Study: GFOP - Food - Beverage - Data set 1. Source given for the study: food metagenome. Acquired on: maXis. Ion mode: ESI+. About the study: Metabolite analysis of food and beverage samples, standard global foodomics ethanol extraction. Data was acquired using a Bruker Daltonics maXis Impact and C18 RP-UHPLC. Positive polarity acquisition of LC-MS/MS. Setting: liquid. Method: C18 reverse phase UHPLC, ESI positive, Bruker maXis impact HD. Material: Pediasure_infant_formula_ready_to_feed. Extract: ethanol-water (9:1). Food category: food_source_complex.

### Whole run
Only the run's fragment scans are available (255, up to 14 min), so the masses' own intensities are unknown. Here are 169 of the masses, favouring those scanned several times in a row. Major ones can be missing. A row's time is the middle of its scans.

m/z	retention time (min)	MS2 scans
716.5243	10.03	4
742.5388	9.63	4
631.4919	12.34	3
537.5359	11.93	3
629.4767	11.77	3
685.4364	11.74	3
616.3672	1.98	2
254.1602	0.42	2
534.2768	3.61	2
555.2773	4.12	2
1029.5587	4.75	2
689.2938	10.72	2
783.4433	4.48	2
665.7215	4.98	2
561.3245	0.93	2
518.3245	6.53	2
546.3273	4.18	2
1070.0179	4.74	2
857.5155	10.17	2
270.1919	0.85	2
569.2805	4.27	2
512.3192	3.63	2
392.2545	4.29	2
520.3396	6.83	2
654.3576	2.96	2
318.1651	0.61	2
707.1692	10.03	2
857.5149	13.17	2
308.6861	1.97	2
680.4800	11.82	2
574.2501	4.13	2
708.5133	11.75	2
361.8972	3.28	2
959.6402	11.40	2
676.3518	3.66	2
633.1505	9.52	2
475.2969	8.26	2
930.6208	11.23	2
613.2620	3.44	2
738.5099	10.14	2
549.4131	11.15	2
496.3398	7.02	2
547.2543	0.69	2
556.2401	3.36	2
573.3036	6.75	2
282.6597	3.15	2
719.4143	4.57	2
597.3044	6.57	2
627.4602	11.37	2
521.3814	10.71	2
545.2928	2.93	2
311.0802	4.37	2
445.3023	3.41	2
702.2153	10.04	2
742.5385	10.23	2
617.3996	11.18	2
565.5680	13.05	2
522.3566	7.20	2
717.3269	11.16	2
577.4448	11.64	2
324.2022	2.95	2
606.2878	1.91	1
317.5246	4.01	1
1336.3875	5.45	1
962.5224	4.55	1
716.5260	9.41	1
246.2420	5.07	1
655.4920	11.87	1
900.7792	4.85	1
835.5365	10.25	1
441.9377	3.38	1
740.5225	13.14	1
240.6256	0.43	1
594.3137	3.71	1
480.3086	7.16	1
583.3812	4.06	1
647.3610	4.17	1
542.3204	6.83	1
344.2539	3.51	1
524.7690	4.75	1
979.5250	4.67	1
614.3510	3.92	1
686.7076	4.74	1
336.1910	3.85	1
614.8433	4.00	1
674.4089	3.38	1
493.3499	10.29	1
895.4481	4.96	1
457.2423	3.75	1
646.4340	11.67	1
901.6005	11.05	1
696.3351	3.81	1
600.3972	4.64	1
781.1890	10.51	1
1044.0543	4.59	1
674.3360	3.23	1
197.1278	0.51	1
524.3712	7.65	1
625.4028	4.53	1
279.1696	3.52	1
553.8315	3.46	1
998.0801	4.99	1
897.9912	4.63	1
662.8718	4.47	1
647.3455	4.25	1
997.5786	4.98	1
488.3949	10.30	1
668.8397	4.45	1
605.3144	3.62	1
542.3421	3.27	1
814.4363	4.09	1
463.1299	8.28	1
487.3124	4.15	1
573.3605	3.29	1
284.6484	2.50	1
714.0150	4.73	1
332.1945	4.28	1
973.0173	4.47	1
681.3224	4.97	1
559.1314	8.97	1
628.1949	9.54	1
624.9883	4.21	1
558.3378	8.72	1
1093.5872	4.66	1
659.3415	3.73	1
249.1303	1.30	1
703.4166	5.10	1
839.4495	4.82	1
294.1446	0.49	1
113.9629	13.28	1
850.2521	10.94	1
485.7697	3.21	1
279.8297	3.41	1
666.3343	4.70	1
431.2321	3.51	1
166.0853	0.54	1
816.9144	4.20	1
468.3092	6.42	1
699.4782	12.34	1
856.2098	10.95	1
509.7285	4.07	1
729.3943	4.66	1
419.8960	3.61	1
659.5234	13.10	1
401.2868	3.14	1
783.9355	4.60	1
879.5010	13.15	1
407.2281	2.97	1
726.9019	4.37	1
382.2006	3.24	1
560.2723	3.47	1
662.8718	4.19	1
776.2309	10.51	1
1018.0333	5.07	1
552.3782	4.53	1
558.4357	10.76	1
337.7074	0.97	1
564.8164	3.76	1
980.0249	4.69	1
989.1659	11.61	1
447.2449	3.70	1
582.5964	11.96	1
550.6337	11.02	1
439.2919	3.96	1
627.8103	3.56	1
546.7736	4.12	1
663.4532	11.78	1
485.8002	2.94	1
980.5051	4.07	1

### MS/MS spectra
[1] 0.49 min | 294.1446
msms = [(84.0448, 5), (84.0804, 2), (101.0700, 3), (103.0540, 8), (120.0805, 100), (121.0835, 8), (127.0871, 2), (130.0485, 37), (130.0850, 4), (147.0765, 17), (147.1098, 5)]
[M+H]+ of C14H19N3O4; probably Phe-Gln, NC(=O)CCC(NC(=O)C(N)Cc1ccccc1)C(=O)O or a near isomer. Confidence 0.72. Class: Carboxylic acids and derivatives.
Assigned peaks: m/z 147.0765 C5H11N2O3+; m/z 130.0485 C5H8NO3+; m/z 120.0805 C8H10N+; m/z 103.0540 C8H7+; m/z 84.0448 C4H6NO+

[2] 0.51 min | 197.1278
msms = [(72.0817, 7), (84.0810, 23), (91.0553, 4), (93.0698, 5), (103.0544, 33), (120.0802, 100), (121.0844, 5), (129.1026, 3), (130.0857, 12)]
Tentatively Methyl l-phenylalaninate, COC(=O)C(N)Cc1ccccc1 or a related isomer (C10H13NO2, [M+NH4]+). Confidence 0.54.
Assigned peaks: m/z 130.0857 C6H12NO2+ (loss of C4H5N); m/z 120.0802 C8H10N+ (loss of C2H7NO2); m/z 103.0544 C8H7+; m/z 93.0698 C7H9+; m/z 84.0810 C5H10N+
Ranked candidates for C10H13NO2 [M+NH4]+: Methyl l-phenylalaninate, COC(=O)C(N)Cc1ccccc1, p=0.43; N-(2-hydroxy-2-phenylethyl)acetamide, CC(=O)NCC(O)c1ccccc1, p=0.04; none of these, p=0.53

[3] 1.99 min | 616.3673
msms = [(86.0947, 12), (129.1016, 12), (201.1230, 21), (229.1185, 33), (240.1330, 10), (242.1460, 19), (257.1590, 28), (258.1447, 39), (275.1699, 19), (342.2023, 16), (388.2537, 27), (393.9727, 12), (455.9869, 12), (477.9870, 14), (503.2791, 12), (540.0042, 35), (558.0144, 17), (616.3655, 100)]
Tentatively CCC(C)C(NC(=O)C(CC(=O)O)NC(=O)C(N)CC(C)C)C(=O)NC(CCC(N)=O)C(=O)NC(CCCCN)C(=O)O or a related isomer (C27H49N7O9, [M+H]+). Confidence 0.51.
Assigned peaks: m/z 616.3655 precursor; m/z 503.2791 C21H39N6O8+; m/z 388.2537 C17H34N5O5+; m/z 342.2023 C16H28N3O5+; m/z 275.1699 C11H23N4O4+; m/z 257.1590 C11H21N4O3+; m/z 242.1460 C6H20N5O5+; m/z 240.1330 C11H18N3O3+; m/z 201.1230 C9H17N2O3+; m/z 129.1016 C6H13N2O+

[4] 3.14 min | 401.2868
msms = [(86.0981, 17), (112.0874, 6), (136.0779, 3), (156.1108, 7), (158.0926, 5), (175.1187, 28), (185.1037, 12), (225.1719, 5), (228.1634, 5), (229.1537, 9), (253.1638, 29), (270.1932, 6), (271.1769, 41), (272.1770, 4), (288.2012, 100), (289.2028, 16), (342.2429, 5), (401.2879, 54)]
[M+H]+ of C18H36N6O4; probably leucylisoleucylarginine, CCC(C)C(NC(=O)C(N)CC(C)C)C(=O)NC(CCCN=C(N)N)C(=O)O or a near isomer. Confidence 0.75. Class: Polypeptides.
Assigned peaks: m/z 401.2879 precursor; m/z 288.2012 C12H26N5O3+; m/z 253.1638 C12H21N4O2+; m/z 229.1537 C11H21N2O3+; m/z 175.1187 C6H15N4O2+; m/z 158.0926 C6H12N3O2+; m/z 112.0874 C5H10N3+

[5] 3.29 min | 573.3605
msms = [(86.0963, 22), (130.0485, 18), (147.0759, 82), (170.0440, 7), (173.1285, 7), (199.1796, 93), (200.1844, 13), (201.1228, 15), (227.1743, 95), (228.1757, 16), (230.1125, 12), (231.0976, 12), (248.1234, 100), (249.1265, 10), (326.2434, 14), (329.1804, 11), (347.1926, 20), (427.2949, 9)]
Tentatively CCC(C)C(NC(=O)C(N)CC(C)C)C(=O)NC(C(=O)NC(C(=O)NC(CCC(N)=O)C(=O)O)C(C)O)C(C)C or a related isomer (C26H48N6O8, [M+H]+). Confidence 0.52.
Assigned peaks: m/z 329.1804 C14H25N4O5+; m/z 326.2434 C17H32N3O3+; m/z 248.1234 C9H18N3O5+; m/z 230.1125 C9H16N3O4+; m/z 227.1743 C12H23N2O2+; m/z 201.1228 C9H17N2O3+; m/z 199.1796 C11H23N2O+; m/z 173.1285 C8H17N2O2+; m/z 170.0440 C7H8NO4+; m/z 147.0759 C5H11N2O3+; m/z 86.0963 C5H12N+
Ranked candidates for C26H48N6O8 [M+H]+: CCC(C)C(NC(=O)C(N)CC(C)C)C(=O)NC(C(=O)NC(C(=O)NC(CCC(N)=O)C(=O)O)C(C)O)C(C)C, p=0.25; none of these, p=0.75

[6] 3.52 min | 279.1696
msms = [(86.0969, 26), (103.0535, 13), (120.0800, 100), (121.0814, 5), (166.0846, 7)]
Tentatively H-Phe-Leu-OH, CC(C)CC(NC(=O)C(N)Cc1ccccc1)C(=O)O or a related isomer (C15H22N2O3, [M+H]+). Confidence 0.55. Class: Carboxylic acids and derivatives.
Assigned peaks: m/z 120.0800 C8H10N+; m/z 103.0535 C8H7+; m/z 86.0969 C5H12N+

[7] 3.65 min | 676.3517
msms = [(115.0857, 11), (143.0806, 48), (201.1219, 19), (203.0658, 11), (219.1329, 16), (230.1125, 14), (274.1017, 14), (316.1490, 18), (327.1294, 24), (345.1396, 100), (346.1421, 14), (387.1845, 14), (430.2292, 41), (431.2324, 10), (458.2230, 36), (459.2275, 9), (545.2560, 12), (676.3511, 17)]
Tentatively CCC(C)C(NC(=O)C(CC(=O)O)NC(=O)C(CO)NC(=O)C(C)NC(=O)C(C)N)C(=O)NC(CO)C(=O)NC(CC(C)C)C(=O)O or a related isomer (C28H49N7O12, [M+H]+). Confidence 0.52. Class: Polypeptides.
Assigned peaks: m/z 676.3511 precursor; m/z 327.1294 C13H19N4O6+; m/z 274.1017 C10H16N3O6+; m/z 230.1125 C9H16N3O4+; m/z 219.1329 C9H19N2O4+; m/z 203.0658 C7H11N2O5+; m/z 201.1219 C9H17N2O3+; m/z 143.0806 C6H11N2O2+; m/z 115.0857 C5H11N2O+
Ranked candidates for C28H49N7O12 [M+H]+: CCC(C)C(NC(=O)C(CC(=O)O)NC(=O)C(CO)NC(=O)C(C)NC(=O)C(C)N)C(=O)NC(CO)C(=O)NC(CC(C)C)C(=O)O, p=0.22; CCC(C)C(NC(=O)C(CO)NC(=O)C(NC(=O)C(CC(=O)O)NC(=O)C(CO)NC(=O)C(C)NC(=O)C(C)N)C(C)CC)C(=O)O (in silico), p=0.05; none of these, p=0.73

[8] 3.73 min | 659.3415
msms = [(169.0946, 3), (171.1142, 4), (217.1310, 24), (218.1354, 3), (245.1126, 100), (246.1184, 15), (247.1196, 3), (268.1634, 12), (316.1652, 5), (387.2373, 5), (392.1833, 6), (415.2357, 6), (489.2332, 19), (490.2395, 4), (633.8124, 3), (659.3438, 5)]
[M+H]+ of C32H46N6O9; probably CC(NC(=O)C(N)C(C)C)C(=O)N1CCCC1C(=O)NC(Cc1ccccc1)C(=O)N1CCCC1C(=O)NC(CCC(=O)O)C(=O)O or a near isomer. Confidence 0.80. Class: Carboxylic acids and derivatives.
Assigned peaks: m/z 659.3438 precursor; m/z 489.2332 C24H33N4O7+; m/z 415.2357 C27H31N2O2+; m/z 392.1833 C24H26NO4+; m/z 316.1652 C17H22N3O3+

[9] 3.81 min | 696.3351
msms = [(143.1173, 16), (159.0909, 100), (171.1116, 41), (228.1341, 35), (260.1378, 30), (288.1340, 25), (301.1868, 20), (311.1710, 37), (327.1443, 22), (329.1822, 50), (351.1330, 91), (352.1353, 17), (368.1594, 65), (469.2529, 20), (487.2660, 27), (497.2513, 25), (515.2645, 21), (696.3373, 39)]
Tentatively CC(NC(=O)C(N)C(C)C)C(=O)NCC(=O)NC(C(=O)NC(Cc1c[nH]c2ccccc12)C(=O)NC(Cc1ccc(O)cc1)C(=O)O)C(C)O or a related isomer (C34H45N7O9, [M+H]+). Confidence 0.52. Class: Polypeptides.
Assigned peaks: m/z 696.3373 precursor; m/z 311.1710 C14H23N4O4+; m/z 301.1868 C13H25N4O4+; m/z 288.1340 C15H18N3O3+; m/z 260.1378 C14H18N3O2+; m/z 228.1341 C10H18N3O3+; m/z 171.1116 C8H15N2O2+; m/z 159.0909 C10H11N2+; m/z 143.1173 C7H15N2O+
Ranked candidates for C34H45N7O9 [M+H]+: CC(NC(=O)C(N)C(C)C)C(=O)NCC(=O)NC(C(=O)NC(Cc1c[nH]c2ccccc12)C(=O)NC(Cc1ccc(O)cc1)C(=O)O)C(C)O, p=0.41; none of these, p=0.59

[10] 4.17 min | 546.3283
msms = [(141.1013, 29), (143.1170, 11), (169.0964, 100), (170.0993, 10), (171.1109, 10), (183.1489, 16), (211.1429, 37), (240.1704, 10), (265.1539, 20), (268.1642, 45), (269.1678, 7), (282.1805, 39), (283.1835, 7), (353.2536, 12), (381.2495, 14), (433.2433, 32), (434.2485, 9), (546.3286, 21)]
Tentatively CCC(C)C(N)C(=O)N1CCCC1C(=O)NC(C)C(=O)NC(C(=O)NC(Cc1ccccc1)C(=O)O)C(C)C or a related isomer (C28H43N5O6, [M+H]+). Confidence 0.52. Class: Polypeptides.
Assigned peaks: m/z 546.3286 precursor; m/z 433.2433 C22H33N4O5+; m/z 381.2495 C19H33N4O4+; m/z 353.2536 C18H33N4O3+; m/z 282.1805 C14H24N3O3+; m/z 268.1642 C13H22N3O3+; m/z 265.1539 C14H21N2O3+; m/z 240.1704 C12H22N3O2+; m/z 211.1429 C11H19N2O2+; m/z 183.1489 C10H19N2O+; m/z 169.0964 C8H13N2O2+; m/z 143.1170 C7H15N2O+; m/z 141.1013 C7H13N2O+
Ranked candidates for C28H43N5O6 [M+H]+: CCC(C)C(N)C(=O)N1CCCC1C(=O)NC(C)C(=O)NC(C(=O)NC(Cc1ccccc1)C(=O)O)C(C)C, p=0.41; CC(C)CC(N)C(=O)N1CCCC1C(=O)NC(C)C(=O)NC(C(=O)NC(Cc1ccccc1)C(=O)O)C(C)C (in silico), p=0.04; none of these, p=0.55

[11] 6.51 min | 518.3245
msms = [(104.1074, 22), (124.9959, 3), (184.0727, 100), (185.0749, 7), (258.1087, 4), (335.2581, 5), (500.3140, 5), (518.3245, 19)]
Lipid: LPC 18:3 (C26H48NO7P, [M+H]+). Double-bond position and branching are not determined.
Assigned peaks: m/z 518.3245 precursor; m/z 500.3140 C26H47NO6P+ (loss of H2O); m/z 335.2581 C21H35O3+; m/z 258.1087 C8H21NO6P+; m/z 184.0727 C5H15NO4P+; m/z 104.1074 C5H14NO+

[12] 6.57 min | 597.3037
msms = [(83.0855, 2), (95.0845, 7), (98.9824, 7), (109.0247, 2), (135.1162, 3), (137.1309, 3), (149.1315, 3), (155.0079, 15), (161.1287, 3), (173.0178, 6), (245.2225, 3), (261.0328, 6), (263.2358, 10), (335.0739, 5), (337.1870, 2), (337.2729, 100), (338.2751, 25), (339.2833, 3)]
A weak lead: LPI 18:2, C27H49O12P, [M+H]+. Confidence 0.67.
Assigned peaks: m/z 337.2729 C21H37O3+; m/z 335.0739 C9H20O11P+; m/z 263.2358 C18H31O+; m/z 95.0845 C7H11+

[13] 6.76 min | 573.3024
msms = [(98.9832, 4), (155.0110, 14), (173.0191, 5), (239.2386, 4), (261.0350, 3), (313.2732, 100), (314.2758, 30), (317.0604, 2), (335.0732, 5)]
Likely the lipid LPI 16:0 (C25H49O12P, [M+H]+). Confidence 0.90.
Assigned peaks: m/z 335.0732 C9H20O11P+; m/z 313.2732 C19H37O3+

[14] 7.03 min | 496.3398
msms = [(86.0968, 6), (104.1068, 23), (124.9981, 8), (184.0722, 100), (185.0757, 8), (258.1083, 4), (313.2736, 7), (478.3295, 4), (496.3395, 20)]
Level 3: LPC 16:0 | C24H50NO7P | [M+H]+.
Assigned peaks: m/z 496.3395 precursor; m/z 478.3295 C24H49NO6P+ (loss of H2O); m/z 313.2736 C19H37O3+; m/z 258.1083 C8H21NO6P+; m/z 184.0722 C5H15NO4P+; m/z 104.1068 C5H14NO+; m/z 86.0968 C5H12N+

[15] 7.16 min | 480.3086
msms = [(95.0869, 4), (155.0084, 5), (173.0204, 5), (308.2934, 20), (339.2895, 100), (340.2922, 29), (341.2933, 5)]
Fragments are those of a lysophosphatidylethanolamine. Mass fits LPE 18:1, C23H46NO7P, as [M+H]+.
Assigned peaks: m/z 339.2895 C21H39O3+; m/z 308.2934 C20H38NO+; m/z 173.0204 C3H10O6P+

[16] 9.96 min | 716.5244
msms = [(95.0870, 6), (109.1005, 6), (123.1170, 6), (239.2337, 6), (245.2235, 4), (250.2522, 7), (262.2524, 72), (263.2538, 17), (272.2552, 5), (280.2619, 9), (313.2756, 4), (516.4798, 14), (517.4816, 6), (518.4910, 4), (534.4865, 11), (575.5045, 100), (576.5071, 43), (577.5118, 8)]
PE 34:2, C39H74NO8P, [M+H]+; phosphatidylethanolamine by its class-specific fragments.
Assigned peaks: m/z 575.5045 C37H67O4+; m/z 534.4865 C34H64NO3+; m/z 518.4910 C34H64NO2+; m/z 280.2619 C18H34NO+; m/z 262.2524 C18H32N+; m/z 250.2522 C17H32N+; m/z 123.1170 C9H15+; m/z 109.1005 C8H13+

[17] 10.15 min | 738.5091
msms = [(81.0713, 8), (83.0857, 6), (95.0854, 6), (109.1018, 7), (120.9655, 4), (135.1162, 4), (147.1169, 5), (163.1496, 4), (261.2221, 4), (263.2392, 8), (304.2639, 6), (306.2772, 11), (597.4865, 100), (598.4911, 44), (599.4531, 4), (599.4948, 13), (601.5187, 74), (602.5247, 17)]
Fragments are those of a phosphatidylethanolamine. Mass fits PE 36:5, C41H72NO8P, as [M+H]+. Only the total of carbons and double bonds is known.
Assigned peaks: m/z 601.5187 C39H69O4+; m/z 597.4865 C39H65O4+; m/z 306.2772 C20H36NO+; m/z 304.2639 C20H34NO+; m/z 147.1169 C11H15+; m/z 109.1018 C8H13+; m/z 95.0854 C7H11+; m/z 83.0857 C6H11+

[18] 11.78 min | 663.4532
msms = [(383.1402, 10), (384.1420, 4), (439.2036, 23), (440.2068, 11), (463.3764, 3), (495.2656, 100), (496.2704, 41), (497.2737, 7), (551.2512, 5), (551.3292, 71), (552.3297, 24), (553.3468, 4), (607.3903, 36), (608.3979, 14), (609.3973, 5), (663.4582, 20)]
C42H63O4P, seen as [M+H]+. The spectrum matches Tris(2,4-di-tert-butylphenyl)phosphate, CC(C)(C)c1ccc(OP(=O)(Oc2ccc(C(C)(C)C)cc2C(C)(C)C)Oc2ccc(C(C)(C)C)cc2C(C)(C)C)c(C(C)(C)C)c1 (MSI level 2). Class: Organic acids and derivatives > Organic phosphoric acids and derivatives.
Assigned peaks: m/z 663.4582 precursor; m/z 608.3979 C38H57O4P+•; m/z 607.3903 C38H56O4P+ (loss of C4H8); m/z 551.3292 C34H48O4P+; m/z 495.2656 C30H40O4P+; m/z 439.2036 C26H32O4P+; m/z 383.1402 C22H24O4P+

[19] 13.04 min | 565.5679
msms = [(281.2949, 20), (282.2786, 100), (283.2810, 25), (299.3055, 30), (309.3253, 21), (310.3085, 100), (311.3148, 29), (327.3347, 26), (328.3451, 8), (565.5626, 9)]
Tentatively N-[2-(hexadecanoylamino)ethyl]octadecanamide, CCCCCCCCCCCCCCCCCC(=O)NCCNC(=O)CCCCCCCCCCCCCCC or a related isomer (C36H72N2O2, [M+H]+). Confidence 0.64. Class: Fatty Acyls.
Assigned peaks: m/z 565.5626 precursor; m/z 327.3347 C20H43N2O+; m/z 310.3085 C20H40NO+; m/z 309.3253 C20H41N2+; m/z 299.3055 C18H39N2O+; m/z 282.2786 C18H36NO+; m/z 281.2949 C18H37N2+

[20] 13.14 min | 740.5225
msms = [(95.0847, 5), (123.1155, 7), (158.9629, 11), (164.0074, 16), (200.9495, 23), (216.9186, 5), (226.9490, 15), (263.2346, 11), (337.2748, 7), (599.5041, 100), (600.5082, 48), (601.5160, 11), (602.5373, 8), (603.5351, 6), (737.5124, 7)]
Level 3: PE 36:4 | C41H74NO8P | [M+H]+.
Assigned peaks: m/z 603.5351 C39H71O4+; m/z 601.5160 C39H69O4+; m/z 599.5041 C39H67O4+; m/z 263.2346 C18H31O+; m/z 123.1155 C9H15+; m/z 95.0847 C7H11+

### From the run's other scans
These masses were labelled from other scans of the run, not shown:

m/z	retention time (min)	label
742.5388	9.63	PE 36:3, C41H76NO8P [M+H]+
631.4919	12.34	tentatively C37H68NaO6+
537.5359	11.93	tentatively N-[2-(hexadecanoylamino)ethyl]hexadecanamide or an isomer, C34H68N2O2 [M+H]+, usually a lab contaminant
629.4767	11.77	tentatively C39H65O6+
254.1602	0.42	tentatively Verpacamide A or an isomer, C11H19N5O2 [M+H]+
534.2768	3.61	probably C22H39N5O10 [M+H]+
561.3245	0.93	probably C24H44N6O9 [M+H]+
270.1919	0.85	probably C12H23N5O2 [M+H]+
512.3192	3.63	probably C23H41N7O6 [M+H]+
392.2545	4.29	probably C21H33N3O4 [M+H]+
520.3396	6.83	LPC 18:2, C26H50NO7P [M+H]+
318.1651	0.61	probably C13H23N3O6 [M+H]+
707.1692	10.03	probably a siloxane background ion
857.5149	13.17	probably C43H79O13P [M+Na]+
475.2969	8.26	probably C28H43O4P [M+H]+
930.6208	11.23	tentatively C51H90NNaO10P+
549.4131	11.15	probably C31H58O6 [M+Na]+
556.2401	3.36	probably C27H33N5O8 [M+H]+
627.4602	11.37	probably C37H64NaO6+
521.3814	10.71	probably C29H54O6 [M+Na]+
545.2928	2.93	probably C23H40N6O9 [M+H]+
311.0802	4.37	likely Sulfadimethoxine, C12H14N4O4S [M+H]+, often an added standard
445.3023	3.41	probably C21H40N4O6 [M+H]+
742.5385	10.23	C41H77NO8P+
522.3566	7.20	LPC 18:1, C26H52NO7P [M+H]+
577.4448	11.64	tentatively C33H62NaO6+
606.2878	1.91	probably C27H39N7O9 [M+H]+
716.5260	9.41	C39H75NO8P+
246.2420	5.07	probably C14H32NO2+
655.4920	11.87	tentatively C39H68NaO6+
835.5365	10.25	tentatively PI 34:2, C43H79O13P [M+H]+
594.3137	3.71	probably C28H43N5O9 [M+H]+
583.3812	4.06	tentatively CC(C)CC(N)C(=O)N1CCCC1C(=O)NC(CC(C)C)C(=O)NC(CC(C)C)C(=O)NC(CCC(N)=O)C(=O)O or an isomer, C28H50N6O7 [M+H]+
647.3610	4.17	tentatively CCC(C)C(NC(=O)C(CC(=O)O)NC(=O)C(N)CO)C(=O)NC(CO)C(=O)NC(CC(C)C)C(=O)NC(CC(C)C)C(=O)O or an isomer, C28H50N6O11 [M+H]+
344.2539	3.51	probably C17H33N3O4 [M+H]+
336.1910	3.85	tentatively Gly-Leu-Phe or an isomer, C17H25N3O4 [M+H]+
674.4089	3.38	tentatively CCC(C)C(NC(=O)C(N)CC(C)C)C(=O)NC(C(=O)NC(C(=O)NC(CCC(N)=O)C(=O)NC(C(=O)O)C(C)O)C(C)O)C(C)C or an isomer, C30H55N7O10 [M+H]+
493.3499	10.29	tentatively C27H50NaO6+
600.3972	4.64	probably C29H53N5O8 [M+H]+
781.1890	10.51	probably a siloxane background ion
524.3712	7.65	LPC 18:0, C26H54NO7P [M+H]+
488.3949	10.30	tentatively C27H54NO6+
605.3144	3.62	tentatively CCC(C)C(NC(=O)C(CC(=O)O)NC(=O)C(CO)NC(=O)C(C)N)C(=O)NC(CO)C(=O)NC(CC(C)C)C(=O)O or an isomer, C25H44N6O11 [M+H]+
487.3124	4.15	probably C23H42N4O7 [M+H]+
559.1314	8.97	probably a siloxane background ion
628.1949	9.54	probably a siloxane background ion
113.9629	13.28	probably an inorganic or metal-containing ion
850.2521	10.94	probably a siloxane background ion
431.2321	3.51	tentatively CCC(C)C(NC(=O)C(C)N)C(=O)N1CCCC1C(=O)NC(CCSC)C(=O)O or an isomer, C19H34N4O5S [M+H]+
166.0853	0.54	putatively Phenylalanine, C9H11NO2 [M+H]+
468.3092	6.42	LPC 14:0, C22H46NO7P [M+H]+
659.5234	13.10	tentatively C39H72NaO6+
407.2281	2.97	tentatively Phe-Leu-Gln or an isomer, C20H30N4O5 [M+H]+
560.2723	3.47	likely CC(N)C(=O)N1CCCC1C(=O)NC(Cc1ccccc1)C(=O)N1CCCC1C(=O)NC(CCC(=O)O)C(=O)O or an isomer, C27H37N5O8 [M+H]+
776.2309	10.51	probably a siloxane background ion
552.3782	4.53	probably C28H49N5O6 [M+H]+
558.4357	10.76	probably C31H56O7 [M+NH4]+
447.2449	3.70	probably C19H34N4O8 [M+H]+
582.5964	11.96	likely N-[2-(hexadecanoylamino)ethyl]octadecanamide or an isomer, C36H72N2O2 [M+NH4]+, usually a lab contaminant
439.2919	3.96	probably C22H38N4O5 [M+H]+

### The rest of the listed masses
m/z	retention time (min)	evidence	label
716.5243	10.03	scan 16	PE 34:2, C39H74NO8P [M+H]+
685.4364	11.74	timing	probably [M+Na]+ of the molecule that gives 663.4532 (putatively Tris(2,4-di-tert-butylphenyl)phosphate), usually a lab contaminant
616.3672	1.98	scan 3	tentatively CCC(C)C(NC(=O)C(CC(=O)O)NC(=O)C(N)CC(C)C)C(=O)NC(CCC(N)=O)C(=O)NC(CCCCN)C(=O)O or an isomer, C27H49N7O9 [M+H]+
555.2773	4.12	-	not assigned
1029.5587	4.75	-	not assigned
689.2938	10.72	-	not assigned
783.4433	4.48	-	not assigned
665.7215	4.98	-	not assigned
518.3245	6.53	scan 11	LPC 18:3, C26H48NO7P [M+H]+
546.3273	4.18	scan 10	tentatively CCC(C)C(N)C(=O)N1CCCC1C(=O)NC(C)C(=O)NC(C(=O)NC(Cc1ccccc1)C(=O)O)C(C)C or an isomer, C28H43N5O6 [M+H]+
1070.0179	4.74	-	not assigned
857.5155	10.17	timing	probably [M+Na]+ of the molecule that gives 835.5365 (tentatively PI 34:2)
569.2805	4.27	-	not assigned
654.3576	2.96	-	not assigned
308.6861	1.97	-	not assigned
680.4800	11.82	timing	probably [M+NH4]+ of the molecule that gives 663.4532 (putatively Tris(2,4-di-tert-butylphenyl)phosphate), usually a lab contaminant
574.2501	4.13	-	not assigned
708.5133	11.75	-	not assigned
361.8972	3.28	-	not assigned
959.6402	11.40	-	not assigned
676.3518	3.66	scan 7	tentatively CCC(C)C(NC(=O)C(CC(=O)O)NC(=O)C(CO)NC(=O)C(C)NC(=O)C(C)N)C(=O)NC(CO)C(=O)NC(CC(C)C)C(=O)O or an isomer, C28H49N7O12 [M+H]+
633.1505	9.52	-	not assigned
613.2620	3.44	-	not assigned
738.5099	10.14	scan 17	PE 36:5, C41H72NO8P [M+H]+
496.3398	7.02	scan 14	LPC 16:0, C24H50NO7P [M+H]+
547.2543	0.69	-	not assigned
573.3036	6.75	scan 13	likely LPI 16:0, C25H49O12P [M+H]+
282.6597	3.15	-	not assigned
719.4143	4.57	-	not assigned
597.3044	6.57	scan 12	tentatively LPI 18:2, C27H49O12P [M+H]+
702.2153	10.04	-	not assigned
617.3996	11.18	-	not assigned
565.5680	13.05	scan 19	tentatively N-[2-(hexadecanoylamino)ethyl]octadecanamide or an isomer, C36H72N2O2 [M+H]+, usually a lab contaminant
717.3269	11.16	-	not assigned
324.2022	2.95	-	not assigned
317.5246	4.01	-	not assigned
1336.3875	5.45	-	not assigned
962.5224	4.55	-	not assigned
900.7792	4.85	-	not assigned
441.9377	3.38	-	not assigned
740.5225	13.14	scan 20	PE 36:4, C41H74NO8P [M+H]+
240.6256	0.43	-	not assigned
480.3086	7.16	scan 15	LPE 18:1, C23H46NO7P [M+H]+
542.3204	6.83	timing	probably [M+Na]+ of the molecule that gives 520.3396 (LPC 18:2)
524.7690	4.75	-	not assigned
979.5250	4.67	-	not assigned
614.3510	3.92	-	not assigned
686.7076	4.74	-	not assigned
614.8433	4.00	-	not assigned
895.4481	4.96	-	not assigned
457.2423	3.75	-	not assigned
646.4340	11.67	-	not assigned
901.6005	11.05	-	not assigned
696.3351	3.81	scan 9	tentatively CC(NC(=O)C(N)C(C)C)C(=O)NCC(=O)NC(C(=O)NC(Cc1c[nH]c2ccccc12)C(=O)NC(Cc1ccc(O)cc1)C(=O)O)C(C)O or an isomer, C34H45N7O9 [M+H]+
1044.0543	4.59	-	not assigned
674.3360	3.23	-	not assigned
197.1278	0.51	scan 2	tentatively Methyl l-phenylalaninate or an isomer, C10H13NO2 [M+NH4]+
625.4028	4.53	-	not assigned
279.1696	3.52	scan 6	tentatively H-Phe-Leu-OH or an isomer, C15H22N2O3 [M+H]+
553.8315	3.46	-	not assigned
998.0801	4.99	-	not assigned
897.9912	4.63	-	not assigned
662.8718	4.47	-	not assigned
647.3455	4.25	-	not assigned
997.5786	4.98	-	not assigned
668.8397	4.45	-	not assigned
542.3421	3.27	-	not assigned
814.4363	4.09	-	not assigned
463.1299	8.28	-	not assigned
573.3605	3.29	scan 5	tentatively CCC(C)C(NC(=O)C(N)CC(C)C)C(=O)NC(C(=O)NC(C(=O)NC(CCC(N)=O)C(=O)O)C(C)O)C(C)C or an isomer, C26H48N6O8 [M+H]+
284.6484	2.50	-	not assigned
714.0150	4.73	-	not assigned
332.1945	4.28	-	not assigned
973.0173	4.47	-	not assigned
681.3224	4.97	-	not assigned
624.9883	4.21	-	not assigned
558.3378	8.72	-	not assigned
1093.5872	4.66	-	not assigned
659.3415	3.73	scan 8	likely CC(NC(=O)C(N)C(C)C)C(=O)N1CCCC1C(=O)NC(Cc1ccccc1)C(=O)N1CCCC1C(=O)NC(CCC(=O)O)C(=O)O or an isomer, C32H46N6O9 [M+H]+
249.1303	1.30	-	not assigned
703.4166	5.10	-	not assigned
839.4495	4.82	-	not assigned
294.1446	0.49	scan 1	likely Phe-Gln or an isomer, C14H19N3O4 [M+H]+
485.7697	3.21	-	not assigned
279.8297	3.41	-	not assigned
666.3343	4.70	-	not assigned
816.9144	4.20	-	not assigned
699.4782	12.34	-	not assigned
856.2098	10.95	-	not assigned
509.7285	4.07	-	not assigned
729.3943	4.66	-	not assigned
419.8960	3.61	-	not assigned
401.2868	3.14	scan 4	likely leucylisoleucylarginine or an isomer, C18H36N6O4 [M+H]+
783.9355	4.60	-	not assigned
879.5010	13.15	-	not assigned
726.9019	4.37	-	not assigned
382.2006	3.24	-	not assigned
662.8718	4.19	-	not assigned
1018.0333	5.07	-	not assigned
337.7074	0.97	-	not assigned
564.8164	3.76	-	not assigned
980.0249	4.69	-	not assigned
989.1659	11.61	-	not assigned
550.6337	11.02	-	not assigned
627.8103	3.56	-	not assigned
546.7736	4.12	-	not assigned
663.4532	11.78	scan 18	putatively Tris(2,4-di-tert-butylphenyl)phosphate, C42H63O4P [M+H]+, usually a lab contaminant
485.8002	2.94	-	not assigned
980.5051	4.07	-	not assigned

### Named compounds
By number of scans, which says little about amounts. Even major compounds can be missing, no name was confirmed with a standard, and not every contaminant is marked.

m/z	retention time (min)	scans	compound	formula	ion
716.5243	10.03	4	PE 34:2	C39H74NO8P	[M+H]+
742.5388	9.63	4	PE 36:3	C41H76NO8P	[M+H]+
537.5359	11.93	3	tentatively N-[2-(hexadecanoylamino)ethyl]hexadecanamide or an isomer, usually a lab contaminant	C34H68N2O2	[M+H]+
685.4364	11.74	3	putatively Tris(2,4-di-tert-butylphenyl)phosphate, usually a lab contaminant	C42H63O4P	probably [M+Na]+
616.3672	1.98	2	tentatively CCC(C)C(NC(=O)C(CC(=O)O)NC(=O)C(N)CC(C)C)C(=O)NC(CCC(N)=O)C(=O)NC(CCCCN)C(=O)O or an isomer	C27H49N7O9	[M+H]+
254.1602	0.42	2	tentatively Verpacamide A or an isomer	C11H19N5O2	[M+H]+
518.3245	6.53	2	LPC 18:3	C26H48NO7P	[M+H]+
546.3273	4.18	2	tentatively CCC(C)C(N)C(=O)N1CCCC1C(=O)NC(C)C(=O)NC(C(=O)NC(Cc1ccccc1)C(=O)O)C(C)C or an isomer	C28H43N5O6	[M+H]+
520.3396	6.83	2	LPC 18:2	C26H50NO7P	[M+H]+
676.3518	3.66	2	tentatively CCC(C)C(NC(=O)C(CC(=O)O)NC(=O)C(CO)NC(=O)C(C)NC(=O)C(C)N)C(=O)NC(CO)C(=O)NC(CC(C)C)C(=O)O or an isomer	C28H49N7O12	[M+H]+
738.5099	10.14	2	PE 36:5	C41H72NO8P	[M+H]+
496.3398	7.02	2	LPC 16:0	C24H50NO7P	[M+H]+
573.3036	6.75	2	likely LPI 16:0	C25H49O12P	[M+H]+
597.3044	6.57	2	tentatively LPI 18:2	C27H49O12P	[M+H]+
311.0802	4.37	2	likely Sulfadimethoxine, often an added standard	C12H14N4O4S	[M+H]+
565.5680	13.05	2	tentatively N-[2-(hexadecanoylamino)ethyl]octadecanamide or an isomer, usually a lab contaminant	C36H72N2O2	[M+H]+
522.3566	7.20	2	LPC 18:1	C26H52NO7P	[M+H]+
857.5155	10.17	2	tentatively PI 34:2	C43H79O13P	probably [M+Na]+
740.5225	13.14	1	PE 36:4	C41H74NO8P	[M+H]+
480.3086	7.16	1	LPE 18:1	C23H46NO7P	[M+H]+
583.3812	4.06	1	tentatively CC(C)CC(N)C(=O)N1CCCC1C(=O)NC(CC(C)C)C(=O)NC(CC(C)C)C(=O)NC(CCC(N)=O)C(=O)O or an isomer	C28H50N6O7	[M+H]+
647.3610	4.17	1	tentatively CCC(C)C(NC(=O)C(CC(=O)O)NC(=O)C(N)CO)C(=O)NC(CO)C(=O)NC(CC(C)C)C(=O)NC(CC(C)C)C(=O)O or an isomer	C28H50N6O11	[M+H]+
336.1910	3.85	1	tentatively Gly-Leu-Phe or an isomer	C17H25N3O4	[M+H]+
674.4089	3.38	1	tentatively CCC(C)C(NC(=O)C(N)CC(C)C)C(=O)NC(C(=O)NC(C(=O)NC(CCC(N)=O)C(=O)NC(C(=O)O)C(C)O)C(C)O)C(C)C or an isomer	C30H55N7O10	[M+H]+
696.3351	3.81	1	tentatively CC(NC(=O)C(N)C(C)C)C(=O)NCC(=O)NC(C(=O)NC(Cc1c[nH]c2ccccc12)C(=O)NC(Cc1ccc(O)cc1)C(=O)O)C(C)O or an isomer	C34H45N7O9	[M+H]+
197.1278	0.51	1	tentatively Methyl l-phenylalaninate or an isomer	C10H13NO2	[M+NH4]+
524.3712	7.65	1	LPC 18:0	C26H54NO7P	[M+H]+
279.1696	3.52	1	tentatively H-Phe-Leu-OH or an isomer	C15H22N2O3	[M+H]+
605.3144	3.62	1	tentatively CCC(C)C(NC(=O)C(CC(=O)O)NC(=O)C(CO)NC(=O)C(C)N)C(=O)NC(CO)C(=O)NC(CC(C)C)C(=O)O or an isomer	C25H44N6O11	[M+H]+
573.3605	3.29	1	tentatively CCC(C)C(NC(=O)C(N)CC(C)C)C(=O)NC(C(=O)NC(C(=O)NC(CCC(N)=O)C(=O)O)C(C)O)C(C)C or an isomer	C26H48N6O8	[M+H]+
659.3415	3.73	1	likely CC(NC(=O)C(N)C(C)C)C(=O)N1CCCC1C(=O)NC(Cc1ccccc1)C(=O)N1CCCC1C(=O)NC(CCC(=O)O)C(=O)O or an isomer	C32H46N6O9	[M+H]+
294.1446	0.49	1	likely Phe-Gln or an isomer	C14H19N3O4	[M+H]+
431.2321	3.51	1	tentatively CCC(C)C(NC(=O)C(C)N)C(=O)N1CCCC1C(=O)NC(CCSC)C(=O)O or an isomer	C19H34N4O5S	[M+H]+
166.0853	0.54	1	putatively Phenylalanine	C9H11NO2	[M+H]+
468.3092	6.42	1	LPC 14:0	C22H46NO7P	[M+H]+
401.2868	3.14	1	likely leucylisoleucylarginine or an isomer	C18H36N6O4	[M+H]+
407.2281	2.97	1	tentatively Phe-Leu-Gln or an isomer	C20H30N4O5	[M+H]+
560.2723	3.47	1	likely CC(N)C(=O)N1CCCC1C(=O)NC(Cc1ccccc1)C(=O)N1CCCC1C(=O)NC(CCC(=O)O)C(=O)O or an isomer	C27H37N5O8	[M+H]+